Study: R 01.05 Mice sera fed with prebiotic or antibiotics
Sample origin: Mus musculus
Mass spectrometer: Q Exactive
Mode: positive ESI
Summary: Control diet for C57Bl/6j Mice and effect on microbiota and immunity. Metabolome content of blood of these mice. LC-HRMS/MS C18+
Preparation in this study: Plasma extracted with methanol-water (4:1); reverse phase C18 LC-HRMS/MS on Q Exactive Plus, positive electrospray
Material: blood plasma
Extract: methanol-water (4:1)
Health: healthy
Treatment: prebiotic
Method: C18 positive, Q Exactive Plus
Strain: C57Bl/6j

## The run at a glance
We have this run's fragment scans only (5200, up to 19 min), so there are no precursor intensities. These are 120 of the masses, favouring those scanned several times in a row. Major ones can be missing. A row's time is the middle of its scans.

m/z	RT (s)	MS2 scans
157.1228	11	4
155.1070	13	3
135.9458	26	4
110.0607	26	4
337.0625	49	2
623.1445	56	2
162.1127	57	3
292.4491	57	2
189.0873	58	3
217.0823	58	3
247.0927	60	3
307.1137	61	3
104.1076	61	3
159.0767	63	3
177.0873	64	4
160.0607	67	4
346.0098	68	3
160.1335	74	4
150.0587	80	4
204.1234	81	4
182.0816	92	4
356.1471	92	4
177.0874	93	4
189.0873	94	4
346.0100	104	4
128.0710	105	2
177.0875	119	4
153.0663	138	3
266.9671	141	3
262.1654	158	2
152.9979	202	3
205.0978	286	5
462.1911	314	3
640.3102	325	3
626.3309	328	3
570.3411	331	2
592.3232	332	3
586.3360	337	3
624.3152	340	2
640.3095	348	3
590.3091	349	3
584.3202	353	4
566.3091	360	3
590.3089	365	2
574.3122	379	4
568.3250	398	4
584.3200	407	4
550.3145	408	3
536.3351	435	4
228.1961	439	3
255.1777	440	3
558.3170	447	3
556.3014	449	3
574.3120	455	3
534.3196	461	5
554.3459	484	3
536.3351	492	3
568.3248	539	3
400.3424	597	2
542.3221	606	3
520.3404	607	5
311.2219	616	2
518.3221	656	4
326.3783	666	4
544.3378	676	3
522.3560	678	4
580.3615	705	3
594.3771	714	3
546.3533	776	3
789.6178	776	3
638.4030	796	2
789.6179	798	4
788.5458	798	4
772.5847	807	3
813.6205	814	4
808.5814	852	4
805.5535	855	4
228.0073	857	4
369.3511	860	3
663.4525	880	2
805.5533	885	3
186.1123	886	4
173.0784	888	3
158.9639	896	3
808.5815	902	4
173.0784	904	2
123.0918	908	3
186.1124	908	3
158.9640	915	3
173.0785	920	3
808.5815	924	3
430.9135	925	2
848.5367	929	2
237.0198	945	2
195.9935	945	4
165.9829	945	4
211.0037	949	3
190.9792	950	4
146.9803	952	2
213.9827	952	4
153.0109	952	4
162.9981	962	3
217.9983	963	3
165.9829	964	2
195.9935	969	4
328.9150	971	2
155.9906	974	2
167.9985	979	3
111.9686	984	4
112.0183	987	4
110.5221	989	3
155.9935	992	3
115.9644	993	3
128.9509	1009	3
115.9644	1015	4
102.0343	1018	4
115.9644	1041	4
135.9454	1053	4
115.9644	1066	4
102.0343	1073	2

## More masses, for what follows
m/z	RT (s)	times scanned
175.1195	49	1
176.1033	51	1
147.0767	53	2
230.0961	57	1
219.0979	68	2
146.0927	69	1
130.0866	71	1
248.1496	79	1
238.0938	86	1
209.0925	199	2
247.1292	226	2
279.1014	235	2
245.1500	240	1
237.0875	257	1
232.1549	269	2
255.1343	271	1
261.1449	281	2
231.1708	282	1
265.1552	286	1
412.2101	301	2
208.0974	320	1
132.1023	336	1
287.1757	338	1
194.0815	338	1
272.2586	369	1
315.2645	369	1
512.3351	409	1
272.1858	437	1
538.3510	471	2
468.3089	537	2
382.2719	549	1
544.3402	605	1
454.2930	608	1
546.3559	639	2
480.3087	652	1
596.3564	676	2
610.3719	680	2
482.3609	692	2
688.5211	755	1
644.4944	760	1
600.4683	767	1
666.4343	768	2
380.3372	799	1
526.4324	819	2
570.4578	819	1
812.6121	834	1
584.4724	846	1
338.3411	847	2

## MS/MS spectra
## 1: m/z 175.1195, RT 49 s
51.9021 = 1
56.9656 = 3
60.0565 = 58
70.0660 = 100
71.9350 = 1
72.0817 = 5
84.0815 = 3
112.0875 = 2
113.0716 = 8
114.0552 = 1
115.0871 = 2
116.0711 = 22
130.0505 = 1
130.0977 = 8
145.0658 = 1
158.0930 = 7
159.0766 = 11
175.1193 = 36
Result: Level 2: Arginine | C6H14N4O2 | [M+H]+ | N=C(N)NCCCC(N)C(=O)O. Belongs to Organic acids and derivatives > Carboxylic acids and derivatives.

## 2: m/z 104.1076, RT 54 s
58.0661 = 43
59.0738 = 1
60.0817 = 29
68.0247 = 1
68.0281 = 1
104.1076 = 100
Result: Fragment formulas: 60.0817 C3H10N+, 58.0661 C3H8N+. Best structure, with high confidence: Choline, C[N+](C)(C)CCO (C5H14NO, [M]+). Likely class: Organonitrogen compounds.
Possible structures for C5H14NO [M]+ (probability): 0.92 Choline, C[N+](C)(C)CCO; 0.08 none of these

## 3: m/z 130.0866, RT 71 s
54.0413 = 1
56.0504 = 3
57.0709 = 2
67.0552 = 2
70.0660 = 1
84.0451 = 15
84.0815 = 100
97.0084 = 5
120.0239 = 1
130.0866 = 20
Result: Losses from the precursor: CH2O2 to 84.0815, C2H6O to 84.0451. Peaks explained: 84.0815 C5H10N+, 84.0451 C4H6NO+. Tentatively Pipecolic acid, O=C(O)C1CCCCN1 (C6H11NO2, [M+H]+). Likely class: Carboxylic acids and derivatives.
Possible structures for C6H11NO2 [M+H]+ (probability): 0.69 Pipecolic acid, O=C(O)C1CCCCN1; 0.31 none of these

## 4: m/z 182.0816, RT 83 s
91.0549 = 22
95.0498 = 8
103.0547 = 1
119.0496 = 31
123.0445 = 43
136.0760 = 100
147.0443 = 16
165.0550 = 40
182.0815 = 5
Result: Fragments: 136.0760 C8H10NO+, 123.0445 C7H7O2+. [M+H]+ of Tyrosine (C9H11NO3); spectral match. NC(Cc1ccc(O)cc1)C(=O)O. Class: Organic acids and derivatives / Carboxylic acids and derivatives.

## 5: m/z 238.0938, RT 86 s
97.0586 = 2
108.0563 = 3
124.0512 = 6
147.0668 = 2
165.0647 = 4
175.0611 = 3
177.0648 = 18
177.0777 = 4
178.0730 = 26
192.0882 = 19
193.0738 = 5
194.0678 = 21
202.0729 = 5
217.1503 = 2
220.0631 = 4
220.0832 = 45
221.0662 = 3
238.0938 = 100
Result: Losses: H2O (water) to 220.0832. C9H11N5O3, seen as [M+H]+. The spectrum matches Biopterin, CC(O)C(O)c1cnc2[nH]c(N)nc(=O)c2n1 (MSI level 2). (Pteridines and derivatives)

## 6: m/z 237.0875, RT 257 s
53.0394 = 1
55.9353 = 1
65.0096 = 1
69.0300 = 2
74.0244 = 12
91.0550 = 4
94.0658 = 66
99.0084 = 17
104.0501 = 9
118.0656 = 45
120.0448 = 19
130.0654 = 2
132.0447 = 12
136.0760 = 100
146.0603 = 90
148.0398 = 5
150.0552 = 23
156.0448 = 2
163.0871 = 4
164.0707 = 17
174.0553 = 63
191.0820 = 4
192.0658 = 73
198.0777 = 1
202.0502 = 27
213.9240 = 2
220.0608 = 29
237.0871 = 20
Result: Neutral formula C11H12N2O4 ([M+H]+); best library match Formylkynurenine, SMILES c1cccc(C(=O)CC(N)C(=O)O)c1NC=O. A positional isomer or stereoisomer could give the same spectrum. (Organic oxygen compounds / Organooxygen compounds)

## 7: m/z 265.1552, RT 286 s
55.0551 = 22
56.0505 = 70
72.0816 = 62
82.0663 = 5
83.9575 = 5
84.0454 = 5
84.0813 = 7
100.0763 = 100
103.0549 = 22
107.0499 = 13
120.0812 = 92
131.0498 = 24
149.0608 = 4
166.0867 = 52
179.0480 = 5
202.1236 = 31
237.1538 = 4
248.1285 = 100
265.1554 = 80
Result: Peaks explained: 248.1285 C14H18NO3+, 166.0867 C9H12NO2+, 120.0812 C8H10N+, 100.0763 C5H10NO+, 72.0816 C4H10N+, 56.0505 C3H6N+. Tentatively 2-(5-aminopentanoylamino)-3-phenylpropanoic acid, NCCCCC(=O)NC(Cc1ccccc1)C(=O)O (C14H20N2O3, [M+H]+). Likely class: Carboxylic acids and derivatives.
Possible structures for C14H20N2O3 [M+H]+ (probability): 0.59 2-(5-aminopentanoylamino)-3-phenylpropanoic acid, NCCCCC(=O)NC(Cc1ccccc1)C(=O)O; 0.41 none of these

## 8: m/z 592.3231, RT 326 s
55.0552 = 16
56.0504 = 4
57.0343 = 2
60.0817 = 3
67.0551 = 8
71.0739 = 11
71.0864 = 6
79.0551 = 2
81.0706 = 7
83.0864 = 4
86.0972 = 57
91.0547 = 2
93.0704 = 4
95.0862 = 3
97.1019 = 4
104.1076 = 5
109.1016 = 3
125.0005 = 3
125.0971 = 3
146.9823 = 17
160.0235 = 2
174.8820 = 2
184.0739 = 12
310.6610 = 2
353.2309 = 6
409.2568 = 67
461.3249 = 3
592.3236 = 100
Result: Tentatively the lipid PC 18:0;O2 (C26H52NO10P, [M+Na]+).

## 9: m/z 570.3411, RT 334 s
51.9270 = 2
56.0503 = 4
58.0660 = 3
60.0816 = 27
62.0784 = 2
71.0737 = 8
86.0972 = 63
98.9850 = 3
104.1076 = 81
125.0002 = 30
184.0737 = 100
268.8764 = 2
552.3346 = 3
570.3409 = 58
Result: Comes out with scan 8, and together they fit one molecule, C26H52NO10P, as [M+Na]+ there and [M+H]+ here. Tentatively the lipid LPC 18:1;O3 (C26H52NO10P, [M+H]+). Another ion of the same compound would help confirm this.

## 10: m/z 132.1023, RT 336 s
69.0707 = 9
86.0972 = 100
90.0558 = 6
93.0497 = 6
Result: Losses from the precursor: CH2O2 to 86.0972. Assigned ions: 90.0558 C3H8NO2+, 86.0972 C5H12N+, 69.0707 C5H9+. [M+H]+ of C6H13NO2; a weak lead is Leucine, CC(C)CC(N)C(=O)O or something close to it. Likely class: Carboxylic acids and derivatives.
Possible structures for C6H13NO2 [M+H]+ (probability): 0.27 Leucine, CC(C)CC(N)C(=O)O; 0.10 Isoleucine, CCC(C)C(N)C(=O)O; 0.63 none of these

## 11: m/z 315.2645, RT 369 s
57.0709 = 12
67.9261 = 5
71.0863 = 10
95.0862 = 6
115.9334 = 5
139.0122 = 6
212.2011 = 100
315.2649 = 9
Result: Fragments: 212.2011 C13H26NO+, 71.0863 C5H11+, 57.0709 C4H9+. Tentatively 2-[3-(decanoylamino)propyl-dimethylazaniumyl]acetate, CCCCCCCCCC(=O)NCCC[N+](C)(C)CC(=O)[O-] (C17H34N2O3, [M+H]+). Likely class: Carboxylic acids and derivatives.
Possible structures for C17H34N2O3 [M+H]+ (probability): 0.65 2-[3-(decanoylamino)propyl-dimethylazaniumyl]acetate, CCCCCCCCCC(=O)NCCC[N+](C)(C)CC(=O)[O-]; 0.35 none of these

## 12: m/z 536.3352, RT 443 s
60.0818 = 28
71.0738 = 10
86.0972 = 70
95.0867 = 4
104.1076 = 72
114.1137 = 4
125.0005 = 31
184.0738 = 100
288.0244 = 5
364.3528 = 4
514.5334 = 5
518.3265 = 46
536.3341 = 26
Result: Losses from the precursor: H2O to 518.3265. Tentatively the lipid LPC 18:2;O (C26H50NO8P, [M+H]+).

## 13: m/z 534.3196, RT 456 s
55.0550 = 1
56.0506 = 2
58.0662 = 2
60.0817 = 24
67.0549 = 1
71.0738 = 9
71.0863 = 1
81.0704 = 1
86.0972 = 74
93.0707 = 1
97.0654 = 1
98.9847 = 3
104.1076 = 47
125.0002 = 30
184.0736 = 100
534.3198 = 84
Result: Fragment formulas: 184.0736 C5H15NO4P+, 86.0972 C5H12N+. Probably PC 18:2, C26H48NO8P, as [M+H]+.

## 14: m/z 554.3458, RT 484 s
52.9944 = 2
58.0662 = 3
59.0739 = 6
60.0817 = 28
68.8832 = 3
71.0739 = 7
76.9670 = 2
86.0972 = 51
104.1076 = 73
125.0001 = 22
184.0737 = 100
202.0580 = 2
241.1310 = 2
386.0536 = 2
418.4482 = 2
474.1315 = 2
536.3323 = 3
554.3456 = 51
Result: Tentatively the lipid PC 18:0;O (C26H52NO9P, [M+H]+).

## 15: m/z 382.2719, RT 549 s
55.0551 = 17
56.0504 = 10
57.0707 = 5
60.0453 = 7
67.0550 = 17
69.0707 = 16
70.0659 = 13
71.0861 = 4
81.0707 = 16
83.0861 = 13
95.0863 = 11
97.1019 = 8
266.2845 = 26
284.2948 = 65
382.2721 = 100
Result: Losses from the precursor: H3PO4 to 284.2948. Probably SPBP 18:0;O2, C18H40NO5P, as [M+H]+.

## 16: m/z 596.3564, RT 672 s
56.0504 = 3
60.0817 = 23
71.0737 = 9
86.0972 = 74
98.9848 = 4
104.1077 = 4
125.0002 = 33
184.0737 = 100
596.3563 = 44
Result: Probably PC 20:1;O2, C28H54NO10P, as [M+H]+.

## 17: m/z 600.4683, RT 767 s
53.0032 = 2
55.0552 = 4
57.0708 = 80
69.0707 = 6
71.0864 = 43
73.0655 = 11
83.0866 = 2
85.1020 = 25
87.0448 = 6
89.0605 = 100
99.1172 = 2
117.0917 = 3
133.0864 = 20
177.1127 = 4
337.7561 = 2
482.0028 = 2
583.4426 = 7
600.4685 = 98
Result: Fragments: 89.0605 C4H9O2+, 85.1020 C6H13+, 71.0864 C5H11+, 57.0708 C4H9+. [M+NH4]+, C30H62O10, C(CCCCCCCCCCC)OCCOCCOCCOCCOCCOCCOCCOCCOCCO, Polidocanol [level 2] Chain isomers are possible. (Organic oxygen compounds > Organooxygen compounds)

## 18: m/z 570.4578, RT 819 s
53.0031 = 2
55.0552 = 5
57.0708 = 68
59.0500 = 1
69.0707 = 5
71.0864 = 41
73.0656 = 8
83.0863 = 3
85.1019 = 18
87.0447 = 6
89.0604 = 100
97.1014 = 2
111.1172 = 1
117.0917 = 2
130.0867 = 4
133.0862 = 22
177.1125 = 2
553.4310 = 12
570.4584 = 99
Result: Fragments: 89.0604 C4H9O2+, 57.0708 C4H9+. [M+NH4]+ of C29H60O9; a weak lead is CCCCCCCCCCCCCOCCOCCOCCOCCOCCOCCOCCOCCO or something close to it. Likely class: Organooxygen compounds.
Possible structures for C29H60O9 [M+NH4]+ (probability): 0.41 CCCCCCCCCCCCCOCCOCCOCCOCCOCCOCCOCCOCCO; 0.10 CC(C)CCCCCCCCCCOCCOCCOCCOCCOCCOCCOCCOCCO; 0.49 none of these

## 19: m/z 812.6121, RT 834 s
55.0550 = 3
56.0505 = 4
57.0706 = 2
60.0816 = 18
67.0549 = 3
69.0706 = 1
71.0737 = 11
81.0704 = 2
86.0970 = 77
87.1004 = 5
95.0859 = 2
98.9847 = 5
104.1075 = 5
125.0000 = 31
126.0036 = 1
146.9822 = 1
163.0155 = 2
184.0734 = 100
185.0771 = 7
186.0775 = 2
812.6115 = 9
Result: [M+H]+ of PC 38:3, C46H86NO8P.

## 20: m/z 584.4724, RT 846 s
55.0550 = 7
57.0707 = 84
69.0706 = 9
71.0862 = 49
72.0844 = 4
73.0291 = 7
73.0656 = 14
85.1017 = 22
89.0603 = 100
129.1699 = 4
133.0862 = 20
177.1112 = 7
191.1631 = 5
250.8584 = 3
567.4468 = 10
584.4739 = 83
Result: Losses from the precursor: NH3 to 567.4468. Fragment formulas: 89.0603 C4H9O2+, 71.0862 C5H11+, 57.0707 C4H9+. [M+NH4]+ of C30H62O9; a weak lead is CCCCCCCCCCCCCCOCCOCCOCCOCCOCCOCCOCCOCCO or something close to it. Likely class: Organooxygen compounds.

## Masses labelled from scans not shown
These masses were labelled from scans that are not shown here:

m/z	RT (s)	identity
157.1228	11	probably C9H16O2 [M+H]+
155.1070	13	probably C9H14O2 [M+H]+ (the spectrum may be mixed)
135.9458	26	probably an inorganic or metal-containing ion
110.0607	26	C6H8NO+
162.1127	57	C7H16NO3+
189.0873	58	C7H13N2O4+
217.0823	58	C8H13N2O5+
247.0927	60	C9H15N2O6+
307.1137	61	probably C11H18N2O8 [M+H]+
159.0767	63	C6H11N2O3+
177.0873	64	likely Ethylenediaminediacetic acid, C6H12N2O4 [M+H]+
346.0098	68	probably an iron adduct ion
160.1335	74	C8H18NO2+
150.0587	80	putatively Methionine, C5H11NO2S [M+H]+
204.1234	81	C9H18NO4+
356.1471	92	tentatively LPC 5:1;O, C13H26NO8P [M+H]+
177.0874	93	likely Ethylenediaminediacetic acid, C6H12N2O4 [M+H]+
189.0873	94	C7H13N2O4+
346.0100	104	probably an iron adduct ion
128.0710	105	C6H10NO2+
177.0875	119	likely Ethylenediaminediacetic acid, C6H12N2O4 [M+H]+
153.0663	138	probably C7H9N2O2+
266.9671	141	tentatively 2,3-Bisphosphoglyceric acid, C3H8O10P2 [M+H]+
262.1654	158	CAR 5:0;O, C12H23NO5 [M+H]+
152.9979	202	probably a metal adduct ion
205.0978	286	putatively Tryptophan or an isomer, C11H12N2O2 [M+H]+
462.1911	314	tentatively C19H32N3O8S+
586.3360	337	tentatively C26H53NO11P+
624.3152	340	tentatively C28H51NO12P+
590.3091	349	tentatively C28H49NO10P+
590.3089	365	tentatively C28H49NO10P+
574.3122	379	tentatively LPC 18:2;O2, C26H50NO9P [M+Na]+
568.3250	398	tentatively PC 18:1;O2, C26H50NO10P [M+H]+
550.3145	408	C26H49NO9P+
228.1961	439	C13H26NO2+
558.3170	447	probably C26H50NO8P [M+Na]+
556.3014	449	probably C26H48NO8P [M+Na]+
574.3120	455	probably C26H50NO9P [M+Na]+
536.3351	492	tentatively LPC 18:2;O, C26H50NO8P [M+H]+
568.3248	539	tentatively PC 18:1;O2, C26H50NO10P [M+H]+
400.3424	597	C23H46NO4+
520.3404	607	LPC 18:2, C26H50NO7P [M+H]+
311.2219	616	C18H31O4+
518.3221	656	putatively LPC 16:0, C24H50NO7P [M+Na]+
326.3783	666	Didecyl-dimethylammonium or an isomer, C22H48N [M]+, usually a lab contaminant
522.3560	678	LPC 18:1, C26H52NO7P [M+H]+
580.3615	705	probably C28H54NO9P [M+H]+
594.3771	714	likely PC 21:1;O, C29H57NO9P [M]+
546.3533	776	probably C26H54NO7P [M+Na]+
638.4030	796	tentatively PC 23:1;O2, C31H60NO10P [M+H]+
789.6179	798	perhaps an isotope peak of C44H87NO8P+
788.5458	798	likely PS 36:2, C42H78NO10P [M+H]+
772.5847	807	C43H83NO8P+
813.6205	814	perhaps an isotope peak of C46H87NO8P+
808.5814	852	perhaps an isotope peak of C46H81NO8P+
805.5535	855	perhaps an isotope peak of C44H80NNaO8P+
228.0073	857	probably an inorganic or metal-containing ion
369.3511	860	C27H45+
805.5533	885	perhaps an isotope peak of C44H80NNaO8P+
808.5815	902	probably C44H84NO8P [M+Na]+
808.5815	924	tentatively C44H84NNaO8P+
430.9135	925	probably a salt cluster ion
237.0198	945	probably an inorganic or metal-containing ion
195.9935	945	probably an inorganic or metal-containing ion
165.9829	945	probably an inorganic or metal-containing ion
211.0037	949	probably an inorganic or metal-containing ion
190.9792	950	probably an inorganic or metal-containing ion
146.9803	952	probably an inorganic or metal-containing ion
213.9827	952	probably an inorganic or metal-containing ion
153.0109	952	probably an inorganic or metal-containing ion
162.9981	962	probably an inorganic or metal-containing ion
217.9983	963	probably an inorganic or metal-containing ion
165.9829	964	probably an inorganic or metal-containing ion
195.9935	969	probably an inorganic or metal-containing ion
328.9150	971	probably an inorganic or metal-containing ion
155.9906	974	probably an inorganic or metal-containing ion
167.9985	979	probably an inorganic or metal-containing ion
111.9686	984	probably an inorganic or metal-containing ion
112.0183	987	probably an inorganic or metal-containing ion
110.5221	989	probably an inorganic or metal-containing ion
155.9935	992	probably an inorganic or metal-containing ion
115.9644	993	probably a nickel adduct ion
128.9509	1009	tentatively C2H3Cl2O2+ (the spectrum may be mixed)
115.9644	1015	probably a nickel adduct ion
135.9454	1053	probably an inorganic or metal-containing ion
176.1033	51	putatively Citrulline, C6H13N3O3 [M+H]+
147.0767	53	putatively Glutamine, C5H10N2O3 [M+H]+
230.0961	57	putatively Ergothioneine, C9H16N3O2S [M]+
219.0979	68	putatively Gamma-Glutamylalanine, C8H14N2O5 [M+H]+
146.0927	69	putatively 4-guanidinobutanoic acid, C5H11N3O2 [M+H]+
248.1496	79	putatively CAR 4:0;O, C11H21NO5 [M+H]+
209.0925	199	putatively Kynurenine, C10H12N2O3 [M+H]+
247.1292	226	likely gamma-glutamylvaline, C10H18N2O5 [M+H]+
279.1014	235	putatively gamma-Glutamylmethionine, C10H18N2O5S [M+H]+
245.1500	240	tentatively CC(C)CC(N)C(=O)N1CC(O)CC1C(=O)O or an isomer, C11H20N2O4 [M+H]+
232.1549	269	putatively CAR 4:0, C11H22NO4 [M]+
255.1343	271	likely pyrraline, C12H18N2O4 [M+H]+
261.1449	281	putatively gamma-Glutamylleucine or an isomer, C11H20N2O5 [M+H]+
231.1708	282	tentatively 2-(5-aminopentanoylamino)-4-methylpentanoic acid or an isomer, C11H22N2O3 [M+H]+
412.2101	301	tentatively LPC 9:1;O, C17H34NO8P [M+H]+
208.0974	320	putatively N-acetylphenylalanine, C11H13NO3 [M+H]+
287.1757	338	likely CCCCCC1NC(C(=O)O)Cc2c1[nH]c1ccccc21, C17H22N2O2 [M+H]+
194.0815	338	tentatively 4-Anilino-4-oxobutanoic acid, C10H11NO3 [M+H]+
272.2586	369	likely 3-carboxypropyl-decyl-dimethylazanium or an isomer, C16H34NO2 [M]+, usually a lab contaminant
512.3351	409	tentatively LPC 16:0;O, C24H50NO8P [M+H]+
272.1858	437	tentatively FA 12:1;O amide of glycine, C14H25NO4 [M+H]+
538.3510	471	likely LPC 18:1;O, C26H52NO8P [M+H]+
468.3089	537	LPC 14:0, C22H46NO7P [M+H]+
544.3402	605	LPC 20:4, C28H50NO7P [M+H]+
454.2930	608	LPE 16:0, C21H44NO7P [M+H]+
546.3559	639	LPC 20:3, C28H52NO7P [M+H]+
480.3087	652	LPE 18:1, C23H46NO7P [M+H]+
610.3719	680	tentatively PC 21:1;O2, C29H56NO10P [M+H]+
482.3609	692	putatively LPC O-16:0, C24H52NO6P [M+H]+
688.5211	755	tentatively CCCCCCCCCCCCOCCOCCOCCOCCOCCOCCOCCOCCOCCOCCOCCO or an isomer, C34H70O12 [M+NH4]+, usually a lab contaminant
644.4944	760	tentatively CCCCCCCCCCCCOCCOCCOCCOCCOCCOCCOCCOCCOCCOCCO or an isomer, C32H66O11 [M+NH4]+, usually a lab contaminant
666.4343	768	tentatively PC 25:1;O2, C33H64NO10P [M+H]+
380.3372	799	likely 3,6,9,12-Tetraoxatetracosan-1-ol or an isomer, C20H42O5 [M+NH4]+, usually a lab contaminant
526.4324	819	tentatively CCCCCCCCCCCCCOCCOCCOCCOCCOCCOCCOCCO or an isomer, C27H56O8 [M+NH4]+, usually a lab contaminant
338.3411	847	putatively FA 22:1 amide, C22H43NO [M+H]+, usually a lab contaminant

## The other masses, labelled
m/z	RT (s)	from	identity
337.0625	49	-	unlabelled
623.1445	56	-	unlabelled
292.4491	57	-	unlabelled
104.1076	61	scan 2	Choline, C5H14NO [M]+
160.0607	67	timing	probably [M+H-NH3]+ of the molecule that gives 177.0873 (likely Ethylenediaminediacetic acid)
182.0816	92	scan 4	putatively Tyrosine, C9H11NO3 [M+H]+
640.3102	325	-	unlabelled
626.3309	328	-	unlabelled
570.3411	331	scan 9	tentatively LPC 18:1;O3, C26H52NO10P [M+H]+
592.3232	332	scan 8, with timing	probably [M+Na]+ of the molecule that gives 570.3411 (tentatively LPC 18:1;O3)
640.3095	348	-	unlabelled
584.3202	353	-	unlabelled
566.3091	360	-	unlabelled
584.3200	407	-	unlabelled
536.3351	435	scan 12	tentatively LPC 18:2;O, C26H50NO8P [M+H]+
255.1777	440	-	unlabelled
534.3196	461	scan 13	likely PC 18:2, C26H48NO8P [M+H]+
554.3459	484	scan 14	tentatively PC 18:0;O, C26H52NO9P [M+H]+
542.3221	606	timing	probably [M+Na]+ of the molecule that gives 520.3404 (LPC 18:2)
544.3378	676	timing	probably [M+Na]+ of the molecule that gives 522.3560 (LPC 18:1)
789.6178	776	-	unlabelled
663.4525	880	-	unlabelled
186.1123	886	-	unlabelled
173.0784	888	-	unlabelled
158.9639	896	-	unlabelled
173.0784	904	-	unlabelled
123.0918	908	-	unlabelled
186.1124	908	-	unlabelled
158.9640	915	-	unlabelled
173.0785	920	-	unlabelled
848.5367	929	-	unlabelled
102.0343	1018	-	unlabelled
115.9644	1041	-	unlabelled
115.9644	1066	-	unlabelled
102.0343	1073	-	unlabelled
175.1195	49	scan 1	putatively Arginine, C6H14N4O2 [M+H]+
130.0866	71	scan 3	tentatively Pipecolic acid, C6H11NO2 [M+H]+
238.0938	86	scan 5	putatively Biopterin, C9H11N5O3 [M+H]+
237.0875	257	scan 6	putatively Formylkynurenine, C11H12N2O4 [M+H]+
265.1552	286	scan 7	tentatively 2-(5-aminopentanoylamino)-3-phenylpropanoic acid, C14H20N2O3 [M+H]+
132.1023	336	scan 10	tentatively Leucine or an isomer, C6H13NO2 [M+H]+
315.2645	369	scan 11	tentatively 2-[3-(decanoylamino)propyl-dimethylazaniumyl]acetate, C17H34N2O3 [M+H]+, usually a lab contaminant
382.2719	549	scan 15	likely SPBP 18:0;O2, C18H40NO5P [M+H]+
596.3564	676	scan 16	likely PC 20:1;O2, C28H54NO10P [M+H]+
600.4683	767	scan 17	putatively Polidocanol or an isomer, C30H62O10 [M+NH4]+, usually a lab contaminant
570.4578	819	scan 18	tentatively CCCCCCCCCCCCCOCCOCCOCCOCCOCCOCCOCCOCCO or an isomer, C29H60O9 [M+NH4]+, usually a lab contaminant
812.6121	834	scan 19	PC 38:3, C46H86NO8P [M+H]+
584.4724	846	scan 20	tentatively CCCCCCCCCCCCCCOCCOCCOCCOCCOCCOCCOCCOCCO or an isomer, C30H62O9 [M+NH4]+, usually a lab contaminant

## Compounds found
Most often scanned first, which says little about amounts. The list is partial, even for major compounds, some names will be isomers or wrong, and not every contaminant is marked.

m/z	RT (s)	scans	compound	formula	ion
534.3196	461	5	likely PC 18:2	C26H48NO8P	[M+H]+
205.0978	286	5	putatively Tryptophan or an isomer	C11H12N2O2	[M+H]+
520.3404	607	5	LPC 18:2	C26H50NO7P	[M+H]+
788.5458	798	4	likely PS 36:2	C42H78NO10P	[M+H]+
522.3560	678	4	LPC 18:1	C26H52NO7P	[M+H]+
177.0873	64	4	likely Ethylenediaminediacetic acid	C6H12N2O4	[M+H]+
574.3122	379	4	tentatively LPC 18:2;O2	C26H50NO9P	[M+Na]+
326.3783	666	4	Didecyl-dimethylammonium or an isomer, usually a lab contaminant	C22H48N	[M]+
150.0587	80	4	putatively Methionine	C5H11NO2S	[M+H]+
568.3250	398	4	tentatively PC 18:1;O2	C26H50NO10P	[M+H]+
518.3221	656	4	putatively LPC 16:0	C24H50NO7P	[M+Na]+
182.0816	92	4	putatively Tyrosine	C9H11NO3	[M+H]+
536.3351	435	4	tentatively LPC 18:2;O	C26H50NO8P	[M+H]+
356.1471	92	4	tentatively LPC 5:1;O	C13H26NO8P	[M+H]+
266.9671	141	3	tentatively 2,3-Bisphosphoglyceric acid	C3H8O10P2	[M+H]+
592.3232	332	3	tentatively LPC 18:1;O3	C26H52NO10P	probably [M+Na]+
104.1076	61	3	Choline	C5H14NO	[M]+
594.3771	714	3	likely PC 21:1;O	C29H57NO9P	[M]+
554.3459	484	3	tentatively PC 18:0;O	C26H52NO9P	[M+H]+
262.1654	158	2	CAR 5:0;O	C12H23NO5	[M+H]+
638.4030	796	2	tentatively PC 23:1;O2	C31H60NO10P	[M+H]+
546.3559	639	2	LPC 20:3	C28H52NO7P	[M+H]+
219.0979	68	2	putatively Gamma-Glutamylalanine	C8H14N2O5	[M+H]+
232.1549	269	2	putatively CAR 4:0	C11H22NO4	[M]+
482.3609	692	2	putatively LPC O-16:0	C24H52NO6P	[M+H]+
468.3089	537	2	LPC 14:0	C22H46NO7P	[M+H]+
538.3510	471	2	likely LPC 18:1;O	C26H52NO8P	[M+H]+
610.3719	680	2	tentatively PC 21:1;O2	C29H56NO10P	[M+H]+
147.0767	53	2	putatively Glutamine	C5H10N2O3	[M+H]+
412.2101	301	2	tentatively LPC 9:1;O	C17H34NO8P	[M+H]+
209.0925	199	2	putatively Kynurenine	C10H12N2O3	[M+H]+
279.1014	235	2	putatively gamma-Glutamylmethionine	C10H18N2O5S	[M+H]+
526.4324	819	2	tentatively CCCCCCCCCCCCCOCCOCCOCCOCCOCCOCCOCCO or an isomer, usually a lab contaminant	C27H56O8	[M+NH4]+
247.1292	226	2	likely gamma-glutamylvaline	C10H18N2O5	[M+H]+
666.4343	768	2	tentatively PC 25:1;O2	C33H64NO10P	[M+H]+
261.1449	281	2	putatively gamma-Glutamylleucine or an isomer	C11H20N2O5	[M+H]+
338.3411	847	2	putatively FA 22:1 amide, usually a lab contaminant	C22H43NO	[M+H]+
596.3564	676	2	likely PC 20:1;O2	C28H54NO10P	[M+H]+
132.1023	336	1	tentatively Leucine or an isomer	C6H13NO2	[M+H]+
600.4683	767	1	putatively Polidocanol or an isomer, usually a lab contaminant	C30H62O10	[M+NH4]+
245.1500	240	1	tentatively CC(C)CC(N)C(=O)N1CC(O)CC1C(=O)O or an isomer	C11H20N2O4	[M+H]+
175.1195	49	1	putatively Arginine	C6H14N4O2	[M+H]+
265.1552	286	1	tentatively 2-(5-aminopentanoylamino)-3-phenylpropanoic acid	C14H20N2O3	[M+H]+
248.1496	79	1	putatively CAR 4:0;O	C11H21NO5	[M+H]+
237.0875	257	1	putatively Formylkynurenine	C11H12N2O4	[M+H]+
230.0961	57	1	putatively Ergothioneine	C9H16N3O2S	[M]+
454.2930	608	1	LPE 16:0	C21H44NO7P	[M+H]+
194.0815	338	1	tentatively 4-Anilino-4-oxobutanoic acid	C10H11NO3	[M+H]+
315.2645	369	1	tentatively 2-[3-(decanoylamino)propyl-dimethylazaniumyl]acetate, usually a lab contaminant	C17H34N2O3	[M+H]+
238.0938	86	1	putatively Biopterin	C9H11N5O3	[M+H]+
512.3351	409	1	tentatively LPC 16:0;O	C24H50NO8P	[M+H]+
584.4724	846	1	tentatively CCCCCCCCCCCCCCOCCOCCOCCOCCOCCOCCOCCOCCO or an isomer, usually a lab contaminant	C30H62O9	[M+NH4]+
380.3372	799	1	likely 3,6,9,12-Tetraoxatetracosan-1-ol or an isomer, usually a lab contaminant	C20H42O5	[M+NH4]+
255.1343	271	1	likely pyrraline	C12H18N2O4	[M+H]+
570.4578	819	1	tentatively CCCCCCCCCCCCCOCCOCCOCCOCCOCCOCCOCCOCCO or an isomer, usually a lab contaminant	C29H60O9	[M+NH4]+
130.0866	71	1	tentatively Pipecolic acid	C6H11NO2	[M+H]+
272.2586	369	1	likely 3-carboxypropyl-decyl-dimethylazanium or an isomer, usually a lab contaminant	C16H34NO2	[M]+
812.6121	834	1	PC 38:3	C46H86NO8P	[M+H]+
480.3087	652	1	LPE 18:1	C23H46NO7P	[M+H]+
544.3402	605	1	LPC 20:4	C28H50NO7P	[M+H]+
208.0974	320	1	putatively N-acetylphenylalanine	C11H13NO3	[M+H]+
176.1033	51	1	putatively Citrulline	C6H13N3O3	[M+H]+
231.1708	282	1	tentatively 2-(5-aminopentanoylamino)-4-methylpentanoic acid or an isomer	C11H22N2O3	[M+H]+
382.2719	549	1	likely SPBP 18:0;O2	C18H40NO5P	[M+H]+
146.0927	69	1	putatively 4-guanidinobutanoic acid	C5H11N3O2	[M+H]+
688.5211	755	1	tentatively CCCCCCCCCCCCOCCOCCOCCOCCOCCOCCOCCOCCOCCOCCOCCO or an isomer, usually a lab contaminant	C34H70O12	[M+NH4]+
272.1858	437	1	tentatively FA 12:1;O amide of glycine	C14H25NO4	[M+H]+
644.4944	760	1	tentatively CCCCCCCCCCCCOCCOCCOCCOCCOCCOCCOCCOCCOCCOCCO or an isomer, usually a lab contaminant	C32H66O11	[M+NH4]+
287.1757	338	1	likely CCCCCC1NC(C(=O)O)Cc2c1[nH]c1ccccc21	C17H22N2O2	[M+H]+